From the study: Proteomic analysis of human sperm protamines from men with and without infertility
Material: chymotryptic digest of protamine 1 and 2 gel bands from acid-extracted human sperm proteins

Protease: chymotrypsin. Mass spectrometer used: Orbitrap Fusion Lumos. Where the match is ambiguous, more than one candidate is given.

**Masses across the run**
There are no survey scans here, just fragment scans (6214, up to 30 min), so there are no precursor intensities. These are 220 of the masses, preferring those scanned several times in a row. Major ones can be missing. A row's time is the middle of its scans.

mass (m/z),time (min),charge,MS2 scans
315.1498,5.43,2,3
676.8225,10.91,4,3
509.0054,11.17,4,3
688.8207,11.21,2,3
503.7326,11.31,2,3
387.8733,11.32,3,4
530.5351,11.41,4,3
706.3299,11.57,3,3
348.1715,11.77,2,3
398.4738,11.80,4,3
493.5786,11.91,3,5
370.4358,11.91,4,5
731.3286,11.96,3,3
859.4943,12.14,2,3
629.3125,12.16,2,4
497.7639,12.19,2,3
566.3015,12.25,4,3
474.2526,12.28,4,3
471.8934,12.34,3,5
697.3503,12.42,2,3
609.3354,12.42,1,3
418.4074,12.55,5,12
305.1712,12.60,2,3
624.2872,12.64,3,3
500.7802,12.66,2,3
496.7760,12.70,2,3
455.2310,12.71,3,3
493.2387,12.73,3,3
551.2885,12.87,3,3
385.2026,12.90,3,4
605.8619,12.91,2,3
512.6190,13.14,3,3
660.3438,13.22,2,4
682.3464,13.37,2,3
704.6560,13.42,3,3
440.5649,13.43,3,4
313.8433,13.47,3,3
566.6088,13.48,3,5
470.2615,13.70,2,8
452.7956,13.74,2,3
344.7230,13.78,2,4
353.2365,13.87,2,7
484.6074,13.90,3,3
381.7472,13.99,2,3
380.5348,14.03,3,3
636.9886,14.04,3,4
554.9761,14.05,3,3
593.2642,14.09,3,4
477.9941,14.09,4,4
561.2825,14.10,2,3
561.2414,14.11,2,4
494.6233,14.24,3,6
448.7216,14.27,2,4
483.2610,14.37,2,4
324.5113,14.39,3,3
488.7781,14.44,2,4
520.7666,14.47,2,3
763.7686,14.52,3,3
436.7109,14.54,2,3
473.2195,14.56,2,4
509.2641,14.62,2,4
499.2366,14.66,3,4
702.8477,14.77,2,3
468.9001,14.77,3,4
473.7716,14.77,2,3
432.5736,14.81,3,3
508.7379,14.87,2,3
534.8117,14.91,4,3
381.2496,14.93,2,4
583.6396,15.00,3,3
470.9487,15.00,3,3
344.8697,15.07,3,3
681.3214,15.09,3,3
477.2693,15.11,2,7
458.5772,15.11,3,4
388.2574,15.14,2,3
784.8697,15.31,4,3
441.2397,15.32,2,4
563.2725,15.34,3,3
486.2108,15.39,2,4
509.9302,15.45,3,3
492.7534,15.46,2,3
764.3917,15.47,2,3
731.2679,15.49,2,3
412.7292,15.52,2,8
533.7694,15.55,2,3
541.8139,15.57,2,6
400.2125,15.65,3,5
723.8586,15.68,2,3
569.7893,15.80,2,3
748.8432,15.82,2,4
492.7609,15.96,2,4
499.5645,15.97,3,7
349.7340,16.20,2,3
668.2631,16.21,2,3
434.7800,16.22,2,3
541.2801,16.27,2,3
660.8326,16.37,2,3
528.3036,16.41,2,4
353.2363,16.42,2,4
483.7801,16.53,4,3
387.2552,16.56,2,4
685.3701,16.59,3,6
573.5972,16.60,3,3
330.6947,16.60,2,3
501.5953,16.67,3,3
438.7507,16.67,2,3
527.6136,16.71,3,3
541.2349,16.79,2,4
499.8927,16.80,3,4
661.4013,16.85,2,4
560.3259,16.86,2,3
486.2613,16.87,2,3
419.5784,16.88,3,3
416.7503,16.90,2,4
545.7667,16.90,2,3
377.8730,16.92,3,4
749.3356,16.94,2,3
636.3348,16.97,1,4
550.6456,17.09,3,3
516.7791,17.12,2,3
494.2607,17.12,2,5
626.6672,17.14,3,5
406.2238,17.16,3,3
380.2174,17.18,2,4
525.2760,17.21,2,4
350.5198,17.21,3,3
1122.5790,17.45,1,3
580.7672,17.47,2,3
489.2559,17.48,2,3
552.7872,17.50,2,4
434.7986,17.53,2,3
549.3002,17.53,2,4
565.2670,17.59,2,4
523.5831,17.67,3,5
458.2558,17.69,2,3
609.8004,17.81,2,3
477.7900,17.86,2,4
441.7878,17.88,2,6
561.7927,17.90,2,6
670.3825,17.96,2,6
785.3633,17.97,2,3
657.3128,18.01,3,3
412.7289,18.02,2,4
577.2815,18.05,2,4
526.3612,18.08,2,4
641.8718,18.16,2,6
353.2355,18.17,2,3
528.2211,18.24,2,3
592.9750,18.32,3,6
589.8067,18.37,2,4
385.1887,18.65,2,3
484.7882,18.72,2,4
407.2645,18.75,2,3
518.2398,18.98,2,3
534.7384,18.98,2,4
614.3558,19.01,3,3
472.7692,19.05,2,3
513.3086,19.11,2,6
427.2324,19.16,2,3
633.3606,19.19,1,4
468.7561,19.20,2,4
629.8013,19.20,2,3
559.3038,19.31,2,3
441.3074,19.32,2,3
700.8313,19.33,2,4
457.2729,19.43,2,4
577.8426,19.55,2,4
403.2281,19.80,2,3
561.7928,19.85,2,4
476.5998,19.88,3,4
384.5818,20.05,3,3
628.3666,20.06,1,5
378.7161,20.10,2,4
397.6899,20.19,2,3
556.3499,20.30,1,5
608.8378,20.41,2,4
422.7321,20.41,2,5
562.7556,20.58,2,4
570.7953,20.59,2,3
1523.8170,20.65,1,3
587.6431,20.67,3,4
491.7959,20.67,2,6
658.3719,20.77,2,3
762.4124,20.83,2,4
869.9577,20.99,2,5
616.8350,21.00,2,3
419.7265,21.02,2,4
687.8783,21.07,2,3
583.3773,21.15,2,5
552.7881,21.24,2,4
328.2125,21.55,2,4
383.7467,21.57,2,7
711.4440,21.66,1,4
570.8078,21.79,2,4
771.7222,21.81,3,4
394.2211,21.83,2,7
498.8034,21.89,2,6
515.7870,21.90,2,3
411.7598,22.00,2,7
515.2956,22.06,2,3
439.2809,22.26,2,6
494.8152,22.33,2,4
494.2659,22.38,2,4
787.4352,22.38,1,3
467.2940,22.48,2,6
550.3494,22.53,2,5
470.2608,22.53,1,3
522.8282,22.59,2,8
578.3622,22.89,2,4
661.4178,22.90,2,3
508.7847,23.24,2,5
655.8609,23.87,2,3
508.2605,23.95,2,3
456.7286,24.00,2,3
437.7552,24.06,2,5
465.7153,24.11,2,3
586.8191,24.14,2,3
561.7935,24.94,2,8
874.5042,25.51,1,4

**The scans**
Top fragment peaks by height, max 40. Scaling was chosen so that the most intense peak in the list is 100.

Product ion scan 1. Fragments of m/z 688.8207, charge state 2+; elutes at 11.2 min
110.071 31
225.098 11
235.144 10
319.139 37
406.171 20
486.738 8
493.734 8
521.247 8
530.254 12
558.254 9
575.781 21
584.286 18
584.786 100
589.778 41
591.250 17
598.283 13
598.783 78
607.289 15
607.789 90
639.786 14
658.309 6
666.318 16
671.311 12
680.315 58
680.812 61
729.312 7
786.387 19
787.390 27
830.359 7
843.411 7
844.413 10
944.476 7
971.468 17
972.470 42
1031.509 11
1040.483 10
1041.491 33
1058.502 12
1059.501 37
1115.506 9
Peak annotations: {"y(2)": 319.139, "y(3)": 406.171, "y(5)": 591.250, "b(6)": 786.387, "b(7)": 843.411, "b(8)": 971.468, "b(9)": 1058.502, "b(10) 2+": 598.283, "b(9)-H2O": 1040.483, "a(2)": 235.144, "H immonium": 110.071}
Peptide call: VYERTHGQSHY, 0.98
From: Protamine-2 (PRM2, P04554)

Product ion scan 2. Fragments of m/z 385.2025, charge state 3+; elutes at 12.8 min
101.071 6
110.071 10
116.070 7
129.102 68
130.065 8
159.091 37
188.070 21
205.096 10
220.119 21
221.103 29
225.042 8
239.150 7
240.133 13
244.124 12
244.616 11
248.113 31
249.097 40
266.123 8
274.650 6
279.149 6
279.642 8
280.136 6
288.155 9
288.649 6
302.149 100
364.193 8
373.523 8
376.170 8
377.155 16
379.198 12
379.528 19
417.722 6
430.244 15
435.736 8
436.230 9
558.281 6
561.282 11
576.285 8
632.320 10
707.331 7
Peak annotations: {"y(1)": 205.096, "y(2)": 302.149, "y(3)": 430.244, "y(4)": 561.282, "y(5)": 632.320, "b(2)": 266.123, "y(7)-NH3 2+": 436.230, "b(2)-H2O": 248.113, "b(2)-NH3": 249.097, "b(3)-H2O": 376.170, "b(3)-NH3": 377.155, "b(5)-NH3": 576.285, "b(5)-H2O 2+": 288.155, "b(5)-NH3 2+": 288.649, "b(6)-NH3": 707.331, "b(7)-H2O 2+": 417.722, "a(1)": 101.071, "p-H2O 3+": 379.198, "p-NH3 3+": 379.528, "H immonium": 110.071, "W immonium": 159.091}
Peptide call: QHQKAMKPW, 0.99
From: Alpha-S2-casein (CSN1S2, P02663, Bos taurus), a common contaminant

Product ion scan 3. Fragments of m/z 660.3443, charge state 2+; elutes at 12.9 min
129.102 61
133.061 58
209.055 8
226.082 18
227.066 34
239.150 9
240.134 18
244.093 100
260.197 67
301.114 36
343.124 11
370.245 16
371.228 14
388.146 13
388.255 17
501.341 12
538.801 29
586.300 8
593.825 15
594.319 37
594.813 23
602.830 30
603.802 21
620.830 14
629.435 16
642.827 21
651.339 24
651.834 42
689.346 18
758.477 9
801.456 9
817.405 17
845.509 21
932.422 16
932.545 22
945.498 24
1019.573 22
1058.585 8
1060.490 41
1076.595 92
Peak annotations: {"y(2)": 260.197, "y(3)": 388.255, "y(4)": 501.341, "y(5)": 629.435, "y(6)": 758.477, "y(7)": 845.509, "y(8)": 932.545, "y(9)": 1019.573, "y(10)": 1076.595, "y(10) 2+": 538.801, "y(11) 2+": 602.830, "b(2)": 244.093, "b(3)": 301.114, "b(4)": 388.146, "b(10)": 1060.490, "y(3)-H2O": 370.245, "y(3)-NH3": 371.228, "y(10)-H2O": 1058.585, "y(11)-H2O 2+": 593.825, "y(11)-NH3 2+": 594.319, "b(2)-H2O": 226.082, "b(2)-NH3": 227.066, "p-H2O 2+": 651.339, "p-NH3 2+": 651.834}
Peptide call: DQGSSSEKIQKL, 0.99
From: Chymotrypsinogen A (P00766, Bos taurus), a common contaminant

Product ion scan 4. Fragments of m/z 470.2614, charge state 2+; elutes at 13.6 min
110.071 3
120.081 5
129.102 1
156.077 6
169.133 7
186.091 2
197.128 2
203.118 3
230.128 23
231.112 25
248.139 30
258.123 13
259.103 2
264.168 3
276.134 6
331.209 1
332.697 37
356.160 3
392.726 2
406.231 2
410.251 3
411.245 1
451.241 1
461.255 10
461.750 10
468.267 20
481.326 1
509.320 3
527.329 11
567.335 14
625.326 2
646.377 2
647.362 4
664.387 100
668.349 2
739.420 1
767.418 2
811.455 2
Peak annotations: {"y(1)": 156.077, "y(3)": 411.245, "y(4)": 468.267, "y(5)": 567.335, "y(6)": 664.387, "y(6) 2+": 332.697, "y(7)": 811.455, "y(7) 2+": 406.231, "b(2)": 276.134, "b(7) 2+": 392.726, "y(4)-NH3": 451.241, "y(6)-NH3": 647.362, "b(2)-H2O": 258.123, "b(3)-NH3": 356.160, "b(6)-NH3": 668.349, "b(7)-NH3": 767.418, "a(2)": 248.139, "p-H2O 2+": 461.255, "p-NH3 2+": 461.750, "internal PV-CO": 169.133, "internal PV": 197.128, "internal PVGR": 410.251, "internal PVGRV": 509.320, "H immonium": 110.071, "F immonium": 120.081}
Peptide call: QFPVGRVH, 0.99
From: Histone H2AX (H2AX, P16104) (or a close relative)

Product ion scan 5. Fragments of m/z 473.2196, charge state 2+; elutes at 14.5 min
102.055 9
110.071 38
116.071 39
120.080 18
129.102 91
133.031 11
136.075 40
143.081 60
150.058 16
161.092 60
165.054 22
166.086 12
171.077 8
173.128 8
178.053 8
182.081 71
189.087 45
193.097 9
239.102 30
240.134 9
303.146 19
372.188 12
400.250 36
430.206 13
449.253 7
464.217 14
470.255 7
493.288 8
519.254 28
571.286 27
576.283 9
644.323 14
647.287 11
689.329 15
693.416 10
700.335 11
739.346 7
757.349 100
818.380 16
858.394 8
Peak annotations: {"y(1)": 182.081, "y(2)": 239.102, "y(5)": 571.286, "y(7)": 757.349, "y(8)": 858.394, "b(2)": 189.087, "y(7)-H2O": 739.346, "b(2)-H2O": 171.077, "b(7)-H2O": 689.329, "a(2)": 161.092, "p-H2O 2+": 464.217, "internal GEKG": 372.188, "E immonium": 102.055, "F immonium": 120.080, "Y immonium": 136.075}
Peptide call: STGEKGFGY, 0.99
From: Peptidyl-prolyl cis-trans isomerase A (PPIA, P62937)

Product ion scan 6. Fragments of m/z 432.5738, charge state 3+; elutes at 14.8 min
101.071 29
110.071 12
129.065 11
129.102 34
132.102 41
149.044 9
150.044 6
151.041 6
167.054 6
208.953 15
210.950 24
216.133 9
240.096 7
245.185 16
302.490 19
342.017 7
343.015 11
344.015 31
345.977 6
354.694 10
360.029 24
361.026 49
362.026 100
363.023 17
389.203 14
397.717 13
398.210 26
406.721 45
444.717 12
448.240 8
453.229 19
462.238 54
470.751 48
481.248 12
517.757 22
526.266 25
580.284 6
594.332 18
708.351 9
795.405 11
Peak annotations: {"y(1)": 132.102, "y(2)": 245.185, "b(2)": 216.133, "b(4)": 481.248, "b(5)": 594.332, "b(7) 2+": 354.694, "b(8)": 795.405, "b(8) 2+": 398.210, "b(9) 2+": 462.238, "b(10) 2+": 526.266, "b(8)-H2O 2+": 389.203, "b(9)-H2O 2+": 453.229, "b(10)-NH3 2+": 517.757, "Q immonium": 101.071, "H immonium": 110.071}
Peptide call: SKQHLGGSQQLL, 0.99
From: Semenogelin-2 (SEMG2, Q02383)

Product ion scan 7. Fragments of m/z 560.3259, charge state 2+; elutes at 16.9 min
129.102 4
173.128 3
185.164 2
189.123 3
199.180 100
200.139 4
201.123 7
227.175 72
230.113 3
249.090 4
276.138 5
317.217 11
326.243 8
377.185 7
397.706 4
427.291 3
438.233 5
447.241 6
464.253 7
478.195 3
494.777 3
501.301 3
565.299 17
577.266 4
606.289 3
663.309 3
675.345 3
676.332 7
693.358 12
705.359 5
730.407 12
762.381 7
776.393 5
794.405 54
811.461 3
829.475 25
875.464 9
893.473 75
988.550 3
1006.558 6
Peak annotations: {"y(2)": 189.123, "y(3)": 317.217, "y(4)": 464.253, "y(5)": 565.299, "y(6)": 693.358, "y(7)": 794.405, "y(7) 2+": 397.706, "y(8)": 893.473, "y(8) 2+": 447.241, "y(9)": 1006.558, "b(2)": 227.175, "b(3)": 326.243, "b(4)": 427.291, "b(9)": 988.550, "b(9) 2+": 494.777, "y(5)-CH4SO": 501.301, "y(6)-H2O": 675.345, "y(6)-NH3": 676.332, "y(7)-CH4SO": 730.407, "y(7)-H2O": 776.393, "y(8)-CH4SO": 829.475, "y(8)-H2O": 875.464, "y(8)-H2O 2+": 438.233, "a(2)": 199.180, "internal VT-CO": 173.128, "internal VT": 201.123, "internal TQ": 230.113, "internal TM[Oxidation]": 249.090, "internal M[Oxidation]K": 276.138, "internal TM[Oxidation]K": 377.185, "internal TQTM[Oxidation]": 478.195}
Peptide call: LIVTQTM[Oxidation]KGL, 0.99
From: Beta-lactoglobulin (LGB, P02754, Bos taurus), a common contaminant

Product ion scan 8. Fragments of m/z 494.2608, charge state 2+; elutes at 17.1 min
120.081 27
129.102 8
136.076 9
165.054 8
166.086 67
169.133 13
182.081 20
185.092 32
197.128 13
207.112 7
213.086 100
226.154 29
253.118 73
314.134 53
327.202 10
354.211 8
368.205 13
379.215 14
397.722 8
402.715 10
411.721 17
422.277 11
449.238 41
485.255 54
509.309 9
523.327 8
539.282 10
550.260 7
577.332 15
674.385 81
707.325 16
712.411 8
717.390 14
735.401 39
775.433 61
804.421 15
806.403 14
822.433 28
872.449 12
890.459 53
Peak annotations: {"y(1)": 166.086, "y(2)": 253.118, "y(4)": 449.238, "y(5)": 577.332, "y(6)": 674.385, "y(7)": 775.433, "y(8)": 890.459, "b(2)": 213.086, "b(3)": 314.134, "b(5)": 539.282, "b(7)": 735.401, "b(7) 2+": 368.205, "b(8)": 822.433, "b(8) 2+": 411.721, "y(7)-H2O 2+": 379.215, "y(8)-H2O": 872.449, "b(7)-H2O": 717.390, "b(8)-H2O": 804.421, "b(8)-H2O 2+": 402.715, "a(2)": 185.092, "p-H2O 2+": 485.255, "internal PV-CO": 169.133, "internal PV": 197.128, "internal PK": 226.154, "internal TPK": 327.202, "internal PKPV": 422.277, "internal PKPVS": 509.309, "F immonium": 120.081}
Peptide call: PDTPKPVSF, 0.99
From: Cathelicidin antimicrobial peptide (CAMP, P49913)

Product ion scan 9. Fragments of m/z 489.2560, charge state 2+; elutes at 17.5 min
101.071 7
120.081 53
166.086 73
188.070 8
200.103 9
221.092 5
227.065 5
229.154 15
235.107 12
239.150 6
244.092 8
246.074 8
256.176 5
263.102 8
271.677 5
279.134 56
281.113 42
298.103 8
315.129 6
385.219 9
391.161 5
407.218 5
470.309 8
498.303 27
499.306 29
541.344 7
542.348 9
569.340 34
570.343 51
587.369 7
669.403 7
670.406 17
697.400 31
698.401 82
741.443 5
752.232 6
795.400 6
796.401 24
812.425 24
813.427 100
Peak annotations: {"y(1)": 166.086, "y(2)": 281.113, "b(2)": 256.176, "b(3)": 385.219, "b(4)": 498.303, "b(5)": 569.340, "b(6)": 697.400, "b(7)": 812.425, "y(2)-H2O": 263.102, "y(3)-H2O": 391.161, "b(2)-NH3": 239.150, "b(7)-NH3": 795.400, "a(4)": 470.309, "a(5)": 541.344, "a(6)": 669.403, "internal AQD": 315.129, "Q immonium": 101.071, "F immonium": 120.081}
Peptide call: VREIAQDF, 0.99
From: Histone H3.3 (H3-3A, P84243) (or a close relative)

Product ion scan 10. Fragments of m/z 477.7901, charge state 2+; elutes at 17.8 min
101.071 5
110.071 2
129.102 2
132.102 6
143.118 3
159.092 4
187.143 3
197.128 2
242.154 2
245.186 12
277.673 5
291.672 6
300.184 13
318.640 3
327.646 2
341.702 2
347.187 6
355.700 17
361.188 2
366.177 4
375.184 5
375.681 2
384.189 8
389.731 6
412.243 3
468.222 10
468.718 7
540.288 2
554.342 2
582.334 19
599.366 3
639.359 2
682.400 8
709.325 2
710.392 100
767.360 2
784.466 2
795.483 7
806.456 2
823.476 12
Peak annotations: {"y(1)": 132.102, "y(2)": 245.186, "y(7)": 784.466, "b(6)": 582.334, "b(6) 2+": 291.672, "b(7)": 710.392, "b(7) 2+": 355.700, "b(8)": 823.476, "b(8) 2+": 412.243, "b(7)-NH3 2+": 347.187, "b(8)-NH3": 806.456, "a(2)": 143.118, "a(6)": 554.342, "a(7)": 682.400, "a(8)": 795.483, "internal SPAQ": 384.189, "Q immonium": 101.071}
Peptide call: AVRSPAQIL, 0.99
From: Kappa-casein (CSN3, P02668, Bos taurus), a common contaminant

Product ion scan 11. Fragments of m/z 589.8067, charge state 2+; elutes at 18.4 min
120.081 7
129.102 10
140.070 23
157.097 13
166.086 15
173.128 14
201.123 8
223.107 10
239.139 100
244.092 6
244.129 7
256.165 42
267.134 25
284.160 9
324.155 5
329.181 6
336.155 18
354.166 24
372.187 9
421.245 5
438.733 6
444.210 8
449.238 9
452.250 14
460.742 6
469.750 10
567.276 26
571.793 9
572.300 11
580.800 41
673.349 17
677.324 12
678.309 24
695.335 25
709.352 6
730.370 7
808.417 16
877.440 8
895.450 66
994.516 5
Peak annotations: {"y(1)": 166.086, "y(2)": 267.134, "y(9)": 895.450, "y(10)": 994.516, "b(3)": 284.160, "b(5)": 452.250, "y(9)-H2O": 877.440, "b(8)-H2O": 709.352, "a(2)": 157.097, "a(3)": 256.165, "p-H2O 2+": 580.800, "F immonium": 120.081}
Peptide call: PSVAPSSTGKTF, 0.85; else something else, 0.15
From: NADH dehydrogenase [ubiquinone] 1 alpha subcomplex assembly factor 2 (NDUFAF2, Q8N183)

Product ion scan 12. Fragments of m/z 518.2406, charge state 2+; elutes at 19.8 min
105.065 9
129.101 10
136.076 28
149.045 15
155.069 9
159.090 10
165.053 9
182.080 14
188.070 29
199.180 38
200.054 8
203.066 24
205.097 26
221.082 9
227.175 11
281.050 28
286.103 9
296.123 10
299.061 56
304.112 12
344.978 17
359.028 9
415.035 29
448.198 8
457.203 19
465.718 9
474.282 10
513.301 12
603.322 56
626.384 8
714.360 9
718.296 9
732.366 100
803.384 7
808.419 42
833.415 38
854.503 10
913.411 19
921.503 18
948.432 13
Peak annotations: {"y(1)": 205.097, "y(3)": 474.282, "y(4)": 603.322, "y(5)": 732.366, "y(6)": 833.415, "y(7)": 948.432, "b(2)": 203.066, "b(3)": 304.112, "b(6)": 718.296, "y(5)-H2O": 714.360, "y(7)-H2O 2+": 465.718, "b(3)-H2O": 286.103, "W immonium": 159.090}
Peptide call: SN[Deamidated]TEERLW, 0.98
From: Semenogelin-1 (SEMG1, P04279)

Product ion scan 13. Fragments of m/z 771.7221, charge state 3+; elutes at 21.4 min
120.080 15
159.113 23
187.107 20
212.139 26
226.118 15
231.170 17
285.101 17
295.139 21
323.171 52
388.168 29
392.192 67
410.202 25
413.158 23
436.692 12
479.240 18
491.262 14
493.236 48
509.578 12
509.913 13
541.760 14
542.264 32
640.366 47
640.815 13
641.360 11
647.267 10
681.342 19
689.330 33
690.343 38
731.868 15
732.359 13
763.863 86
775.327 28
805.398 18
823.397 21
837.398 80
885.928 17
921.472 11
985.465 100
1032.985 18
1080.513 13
Peak annotations: {"y(2)": 231.170, "y(6)": 640.366, "b(2)": 285.101, "b(3)": 413.158, "b(5)": 647.267, "b(6)": 775.327, "b(6) 2+": 388.168, "b(7) 2+": 436.692, "b(8)": 985.465, "b(8) 2+": 493.236, "b(9) 2+": 541.760, "b(11) 2+": 640.815, "b(12) 2+": 690.343, "b(13) 2+": 763.863, "b(14) 2+": 837.398, "b(15) 2+": 885.928, "b(8)-CH4SO": 921.472, "b(12)-H2O 2+": 681.342, "b(18)-H2O 2+": 1032.985, "internal SV-CO": 159.113, "internal SV": 187.107, "internal QP": 226.118, "internal PPQ": 323.171, "internal PPQS": 410.202, "internal PPTVM[Oxidation]": 542.264, "internal PPTVM[Oxidation]F": 689.330, "F immonium": 120.080}
Peptide call: M[Oxidation]HQPHQPLPPTVM[Oxidation]FPPQSVL, 0.99
From: Beta-casein (CSN2, P02666, Bos taurus), a common contaminant

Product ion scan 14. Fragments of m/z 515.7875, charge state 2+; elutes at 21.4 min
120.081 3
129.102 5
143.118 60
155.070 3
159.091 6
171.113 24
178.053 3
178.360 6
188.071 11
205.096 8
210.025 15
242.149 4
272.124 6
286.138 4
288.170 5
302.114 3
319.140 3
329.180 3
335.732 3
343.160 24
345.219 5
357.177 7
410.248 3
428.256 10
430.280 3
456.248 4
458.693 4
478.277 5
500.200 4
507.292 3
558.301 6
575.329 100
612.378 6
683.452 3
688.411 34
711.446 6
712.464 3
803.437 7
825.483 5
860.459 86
Peak annotations: {"y(4)": 478.277, "y(5)": 575.329, "y(5) 2+": 288.170, "y(6)": 688.411, "y(7)": 803.437, "y(8)": 860.459, "b(2)": 171.113, "b(4)": 343.160, "b(5)": 456.248, "y(5)-NH3": 558.301, "a(2)": 143.118, "internal VGD": 272.124, "internal GDI": 286.138, "internal PGVR": 410.248, "F immonium": 120.081}
Peptide call: AVGDIPGVRF, 0.99
From: Small ribosomal subunit protein uS12 (RPS23, P62266)

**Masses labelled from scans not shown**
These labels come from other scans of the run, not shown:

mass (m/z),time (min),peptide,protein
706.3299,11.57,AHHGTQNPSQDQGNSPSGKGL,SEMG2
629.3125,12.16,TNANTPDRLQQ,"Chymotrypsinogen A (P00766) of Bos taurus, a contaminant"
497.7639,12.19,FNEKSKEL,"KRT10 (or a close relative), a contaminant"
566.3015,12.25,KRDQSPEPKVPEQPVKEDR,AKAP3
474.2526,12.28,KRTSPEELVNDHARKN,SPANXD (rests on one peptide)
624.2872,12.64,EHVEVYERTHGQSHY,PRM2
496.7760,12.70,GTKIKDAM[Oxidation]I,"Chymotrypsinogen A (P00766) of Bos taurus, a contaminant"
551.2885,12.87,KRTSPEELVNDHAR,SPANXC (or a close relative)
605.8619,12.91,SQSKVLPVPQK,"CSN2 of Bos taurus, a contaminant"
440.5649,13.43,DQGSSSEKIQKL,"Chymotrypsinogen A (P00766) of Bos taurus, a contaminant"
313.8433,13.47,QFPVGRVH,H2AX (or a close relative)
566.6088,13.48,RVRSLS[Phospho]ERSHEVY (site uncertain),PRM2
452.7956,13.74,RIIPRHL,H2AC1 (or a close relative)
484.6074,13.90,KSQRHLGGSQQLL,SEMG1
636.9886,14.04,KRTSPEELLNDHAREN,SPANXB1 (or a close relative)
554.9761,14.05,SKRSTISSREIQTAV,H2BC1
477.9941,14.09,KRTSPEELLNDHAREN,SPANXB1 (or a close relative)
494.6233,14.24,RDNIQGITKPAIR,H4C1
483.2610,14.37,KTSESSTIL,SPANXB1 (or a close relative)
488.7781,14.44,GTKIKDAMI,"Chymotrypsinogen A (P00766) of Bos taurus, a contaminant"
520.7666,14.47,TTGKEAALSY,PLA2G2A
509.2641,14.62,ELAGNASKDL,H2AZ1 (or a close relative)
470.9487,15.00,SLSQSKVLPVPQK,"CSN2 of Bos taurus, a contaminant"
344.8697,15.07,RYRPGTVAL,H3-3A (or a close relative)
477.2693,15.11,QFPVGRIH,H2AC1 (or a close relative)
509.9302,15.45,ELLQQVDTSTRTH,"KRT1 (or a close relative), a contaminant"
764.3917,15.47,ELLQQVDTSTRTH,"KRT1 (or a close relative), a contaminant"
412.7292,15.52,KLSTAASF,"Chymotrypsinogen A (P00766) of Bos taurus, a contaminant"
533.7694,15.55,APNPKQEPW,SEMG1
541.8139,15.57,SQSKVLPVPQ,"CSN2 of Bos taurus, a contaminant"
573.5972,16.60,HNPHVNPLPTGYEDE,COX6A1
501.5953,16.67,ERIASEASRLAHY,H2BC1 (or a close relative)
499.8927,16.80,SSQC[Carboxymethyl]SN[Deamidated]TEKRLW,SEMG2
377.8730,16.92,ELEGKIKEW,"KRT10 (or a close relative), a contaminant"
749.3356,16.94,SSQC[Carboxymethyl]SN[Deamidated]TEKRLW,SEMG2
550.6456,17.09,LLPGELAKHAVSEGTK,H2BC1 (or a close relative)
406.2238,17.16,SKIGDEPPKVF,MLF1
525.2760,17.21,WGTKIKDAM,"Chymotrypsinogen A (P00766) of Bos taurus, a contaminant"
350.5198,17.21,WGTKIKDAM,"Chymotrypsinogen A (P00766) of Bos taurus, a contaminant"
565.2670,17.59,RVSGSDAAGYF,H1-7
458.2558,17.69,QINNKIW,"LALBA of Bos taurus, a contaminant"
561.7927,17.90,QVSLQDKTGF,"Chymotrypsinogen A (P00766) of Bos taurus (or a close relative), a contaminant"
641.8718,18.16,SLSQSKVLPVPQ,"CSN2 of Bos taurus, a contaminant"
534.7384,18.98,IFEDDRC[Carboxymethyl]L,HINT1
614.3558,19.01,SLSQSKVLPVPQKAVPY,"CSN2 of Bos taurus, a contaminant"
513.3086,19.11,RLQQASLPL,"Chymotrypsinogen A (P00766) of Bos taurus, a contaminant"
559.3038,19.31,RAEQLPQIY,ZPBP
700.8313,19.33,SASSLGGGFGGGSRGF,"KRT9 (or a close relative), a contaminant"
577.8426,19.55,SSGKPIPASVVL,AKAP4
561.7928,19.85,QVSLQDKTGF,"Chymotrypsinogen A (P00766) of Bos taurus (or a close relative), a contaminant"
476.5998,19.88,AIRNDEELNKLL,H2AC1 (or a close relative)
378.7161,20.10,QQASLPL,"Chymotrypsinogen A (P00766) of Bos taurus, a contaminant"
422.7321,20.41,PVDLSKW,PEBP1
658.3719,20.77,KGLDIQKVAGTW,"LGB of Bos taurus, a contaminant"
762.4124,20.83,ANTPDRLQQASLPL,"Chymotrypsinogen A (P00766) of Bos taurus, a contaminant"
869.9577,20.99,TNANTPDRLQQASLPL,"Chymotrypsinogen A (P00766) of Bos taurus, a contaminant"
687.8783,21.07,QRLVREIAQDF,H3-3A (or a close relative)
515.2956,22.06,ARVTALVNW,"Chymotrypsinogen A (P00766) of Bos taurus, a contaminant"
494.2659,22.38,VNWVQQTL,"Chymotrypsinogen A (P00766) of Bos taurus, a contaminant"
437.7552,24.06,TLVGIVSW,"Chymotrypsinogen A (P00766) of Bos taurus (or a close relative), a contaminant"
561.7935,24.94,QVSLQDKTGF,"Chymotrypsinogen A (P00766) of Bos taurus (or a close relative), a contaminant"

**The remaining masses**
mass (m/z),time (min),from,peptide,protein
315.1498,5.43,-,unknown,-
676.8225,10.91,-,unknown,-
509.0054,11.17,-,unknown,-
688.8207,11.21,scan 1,VYERTHGQSHY,PRM2
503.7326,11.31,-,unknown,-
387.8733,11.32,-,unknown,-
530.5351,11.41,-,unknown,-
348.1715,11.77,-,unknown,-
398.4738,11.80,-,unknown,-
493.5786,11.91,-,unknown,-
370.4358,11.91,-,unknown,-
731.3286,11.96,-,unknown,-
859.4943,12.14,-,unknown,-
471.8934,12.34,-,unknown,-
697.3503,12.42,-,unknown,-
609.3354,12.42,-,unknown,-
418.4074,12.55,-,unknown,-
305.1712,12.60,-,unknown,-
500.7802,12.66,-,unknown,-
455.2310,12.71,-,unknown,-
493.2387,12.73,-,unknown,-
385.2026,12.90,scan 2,QHQKAMKPW,"CSN1S2 of Bos taurus, a contaminant"
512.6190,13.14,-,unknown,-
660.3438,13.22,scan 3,DQGSSSEKIQKL,"Chymotrypsinogen A (P00766) of Bos taurus, a contaminant"
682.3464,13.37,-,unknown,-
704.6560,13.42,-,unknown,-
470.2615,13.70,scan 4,QFPVGRVH,H2AX (or a close relative)
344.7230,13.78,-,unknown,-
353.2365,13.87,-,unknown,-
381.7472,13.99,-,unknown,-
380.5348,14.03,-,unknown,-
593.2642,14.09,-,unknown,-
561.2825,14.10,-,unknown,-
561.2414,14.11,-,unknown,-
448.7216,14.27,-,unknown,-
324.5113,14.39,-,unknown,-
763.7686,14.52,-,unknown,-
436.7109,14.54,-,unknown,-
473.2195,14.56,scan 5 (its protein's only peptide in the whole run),STGEKGFGY,PPIA (rests on one peptide)
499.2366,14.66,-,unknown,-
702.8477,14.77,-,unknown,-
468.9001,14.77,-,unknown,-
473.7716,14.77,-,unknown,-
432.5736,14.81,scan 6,SKQHLGGSQQLL,SEMG2
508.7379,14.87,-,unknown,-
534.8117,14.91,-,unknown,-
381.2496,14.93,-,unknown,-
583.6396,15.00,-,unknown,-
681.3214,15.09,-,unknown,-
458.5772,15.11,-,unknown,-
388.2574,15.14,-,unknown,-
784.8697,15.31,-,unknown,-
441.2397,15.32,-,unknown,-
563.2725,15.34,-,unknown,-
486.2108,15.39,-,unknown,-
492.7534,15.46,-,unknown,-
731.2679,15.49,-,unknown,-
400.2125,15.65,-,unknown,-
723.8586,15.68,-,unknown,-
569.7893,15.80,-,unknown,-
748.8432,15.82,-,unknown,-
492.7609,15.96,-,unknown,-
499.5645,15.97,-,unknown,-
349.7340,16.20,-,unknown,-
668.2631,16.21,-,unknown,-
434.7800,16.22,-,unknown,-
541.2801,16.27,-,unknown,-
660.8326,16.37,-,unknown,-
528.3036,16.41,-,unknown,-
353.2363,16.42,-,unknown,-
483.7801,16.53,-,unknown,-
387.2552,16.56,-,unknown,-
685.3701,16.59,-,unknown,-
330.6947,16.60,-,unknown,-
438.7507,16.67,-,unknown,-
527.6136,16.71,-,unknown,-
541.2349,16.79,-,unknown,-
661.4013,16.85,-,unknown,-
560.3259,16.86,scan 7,LIVTQTM[Oxidation]KGL,"LGB of Bos taurus, a contaminant"
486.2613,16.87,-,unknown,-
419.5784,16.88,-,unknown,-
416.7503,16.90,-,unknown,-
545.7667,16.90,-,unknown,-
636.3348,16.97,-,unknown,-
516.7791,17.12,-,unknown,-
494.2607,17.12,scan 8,PDTPKPVSF,CAMP
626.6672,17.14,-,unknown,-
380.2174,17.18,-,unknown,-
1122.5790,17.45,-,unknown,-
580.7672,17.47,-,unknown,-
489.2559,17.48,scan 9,VREIAQDF,H3-3A (or a close relative)
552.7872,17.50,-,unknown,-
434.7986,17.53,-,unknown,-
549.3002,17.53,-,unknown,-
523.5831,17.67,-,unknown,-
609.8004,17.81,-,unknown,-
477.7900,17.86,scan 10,AVRSPAQIL,"CSN3 of Bos taurus, a contaminant"
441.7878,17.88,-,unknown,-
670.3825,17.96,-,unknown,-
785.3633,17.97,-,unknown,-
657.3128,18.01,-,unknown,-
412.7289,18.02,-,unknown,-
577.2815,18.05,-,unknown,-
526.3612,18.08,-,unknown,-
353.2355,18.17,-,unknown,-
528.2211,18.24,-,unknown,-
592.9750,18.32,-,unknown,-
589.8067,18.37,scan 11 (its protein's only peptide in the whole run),PSVAPSSTGKTF,NDUFAF2 (rests on one peptide)
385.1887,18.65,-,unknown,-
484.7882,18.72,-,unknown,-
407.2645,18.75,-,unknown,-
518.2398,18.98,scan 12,SN[Deamidated]TEERLW,SEMG1
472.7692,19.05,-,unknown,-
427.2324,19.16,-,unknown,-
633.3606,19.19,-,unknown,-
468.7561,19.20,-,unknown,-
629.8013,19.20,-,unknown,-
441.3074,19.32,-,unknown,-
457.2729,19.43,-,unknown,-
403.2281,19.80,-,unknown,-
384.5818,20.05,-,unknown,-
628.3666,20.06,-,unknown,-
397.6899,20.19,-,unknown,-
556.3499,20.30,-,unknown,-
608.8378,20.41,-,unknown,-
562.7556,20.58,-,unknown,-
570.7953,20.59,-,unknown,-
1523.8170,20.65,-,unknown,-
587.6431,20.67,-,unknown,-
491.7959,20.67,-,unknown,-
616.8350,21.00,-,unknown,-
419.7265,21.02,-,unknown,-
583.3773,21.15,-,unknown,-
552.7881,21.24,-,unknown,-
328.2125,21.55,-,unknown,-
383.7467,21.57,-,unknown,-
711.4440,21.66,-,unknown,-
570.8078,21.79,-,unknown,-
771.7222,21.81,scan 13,M[Oxidation]HQPHQPLPPTVM[Oxidation]FPPQSVL,"CSN2 of Bos taurus, a contaminant"
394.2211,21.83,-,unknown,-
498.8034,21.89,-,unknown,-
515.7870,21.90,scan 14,AVGDIPGVRF,RPS23
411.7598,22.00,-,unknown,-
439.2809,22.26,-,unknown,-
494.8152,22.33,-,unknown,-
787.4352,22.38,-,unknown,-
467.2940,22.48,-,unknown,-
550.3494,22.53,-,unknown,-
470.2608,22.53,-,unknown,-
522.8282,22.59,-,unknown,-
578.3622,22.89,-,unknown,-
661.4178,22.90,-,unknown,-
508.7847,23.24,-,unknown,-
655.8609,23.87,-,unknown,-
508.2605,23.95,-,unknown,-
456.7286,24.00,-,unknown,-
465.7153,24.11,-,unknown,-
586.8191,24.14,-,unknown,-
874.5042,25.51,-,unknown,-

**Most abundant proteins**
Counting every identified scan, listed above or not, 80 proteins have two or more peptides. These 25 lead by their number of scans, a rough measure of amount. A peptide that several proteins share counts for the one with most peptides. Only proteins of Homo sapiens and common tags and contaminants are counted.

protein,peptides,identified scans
"Chymotrypsinogen A (P00766, Bos taurus), a common contaminant",72,149
"Semenogelin-2 (SEMG2, Q02383)",56,143
"Semenogelin-1 (SEMG1, P04279)",54,112
"Histone H2B type 1-A (H2BC1, Q96A08)",45,95
"Beta-casein (CSN2, P02666, Bos taurus), a common contaminant",31,71
"Keratin, type I cytoskeletal 10 (KRT10, P13645), a common contaminant",40,68
"Protamine-2 (PRM2, P04554)",26,65
"Keratin, type II cytoskeletal 1 (KRT1, P04264), a common contaminant",40,57
"Alpha-S2-casein (CSN1S2, P02663, Bos taurus), a common contaminant",27,52
"Beta-lactoglobulin (LGB, P02754, Bos taurus), a common contaminant",26,52
"Keratin, type I cytoskeletal 9 (KRT9, P35527), a common contaminant",24,35
"A-kinase anchor protein 4 (AKAP4, Q5JQC9)",23,35
"Histone H2A type 1-A (H2AC1, Q96QV6)",18,34
"Kappa-casein (CSN3, P02668, Bos taurus), a common contaminant",15,31
"Histone H3.3 (H3-3A, P84243) (or a close relative)",17,30
"Keratin, type II cytoskeletal 2 epidermal (KRT2, P35908), a common contaminant",15,27
"Alpha-S1-casein (CSN1S1, P02662, Bos taurus), a common contaminant",16,25
"Histone H4 (H4C1, P62805)",10,24
"Sperm protein associated with the nucleus on the X chromosome B1 (SPANXB1, Q9NS25)",8,18
"Calcium-binding tyrosine phosphorylation-regulated protein (CABYR, O75952)",10,16
"Alpha-lactalbumin (LALBA, P00711, Bos taurus), a common contaminant",7,12
"Histone H1t (H1-6, P22492)",7,11
"Histone H2AX (H2AX, P16104) (or a close relative)",3,11
"Albumin (ALB, P02769, Bos taurus), a common contaminant",10,10
"Cilia- and flagella-associated protein 276 (CFAP276, Q5T5A4)",6,10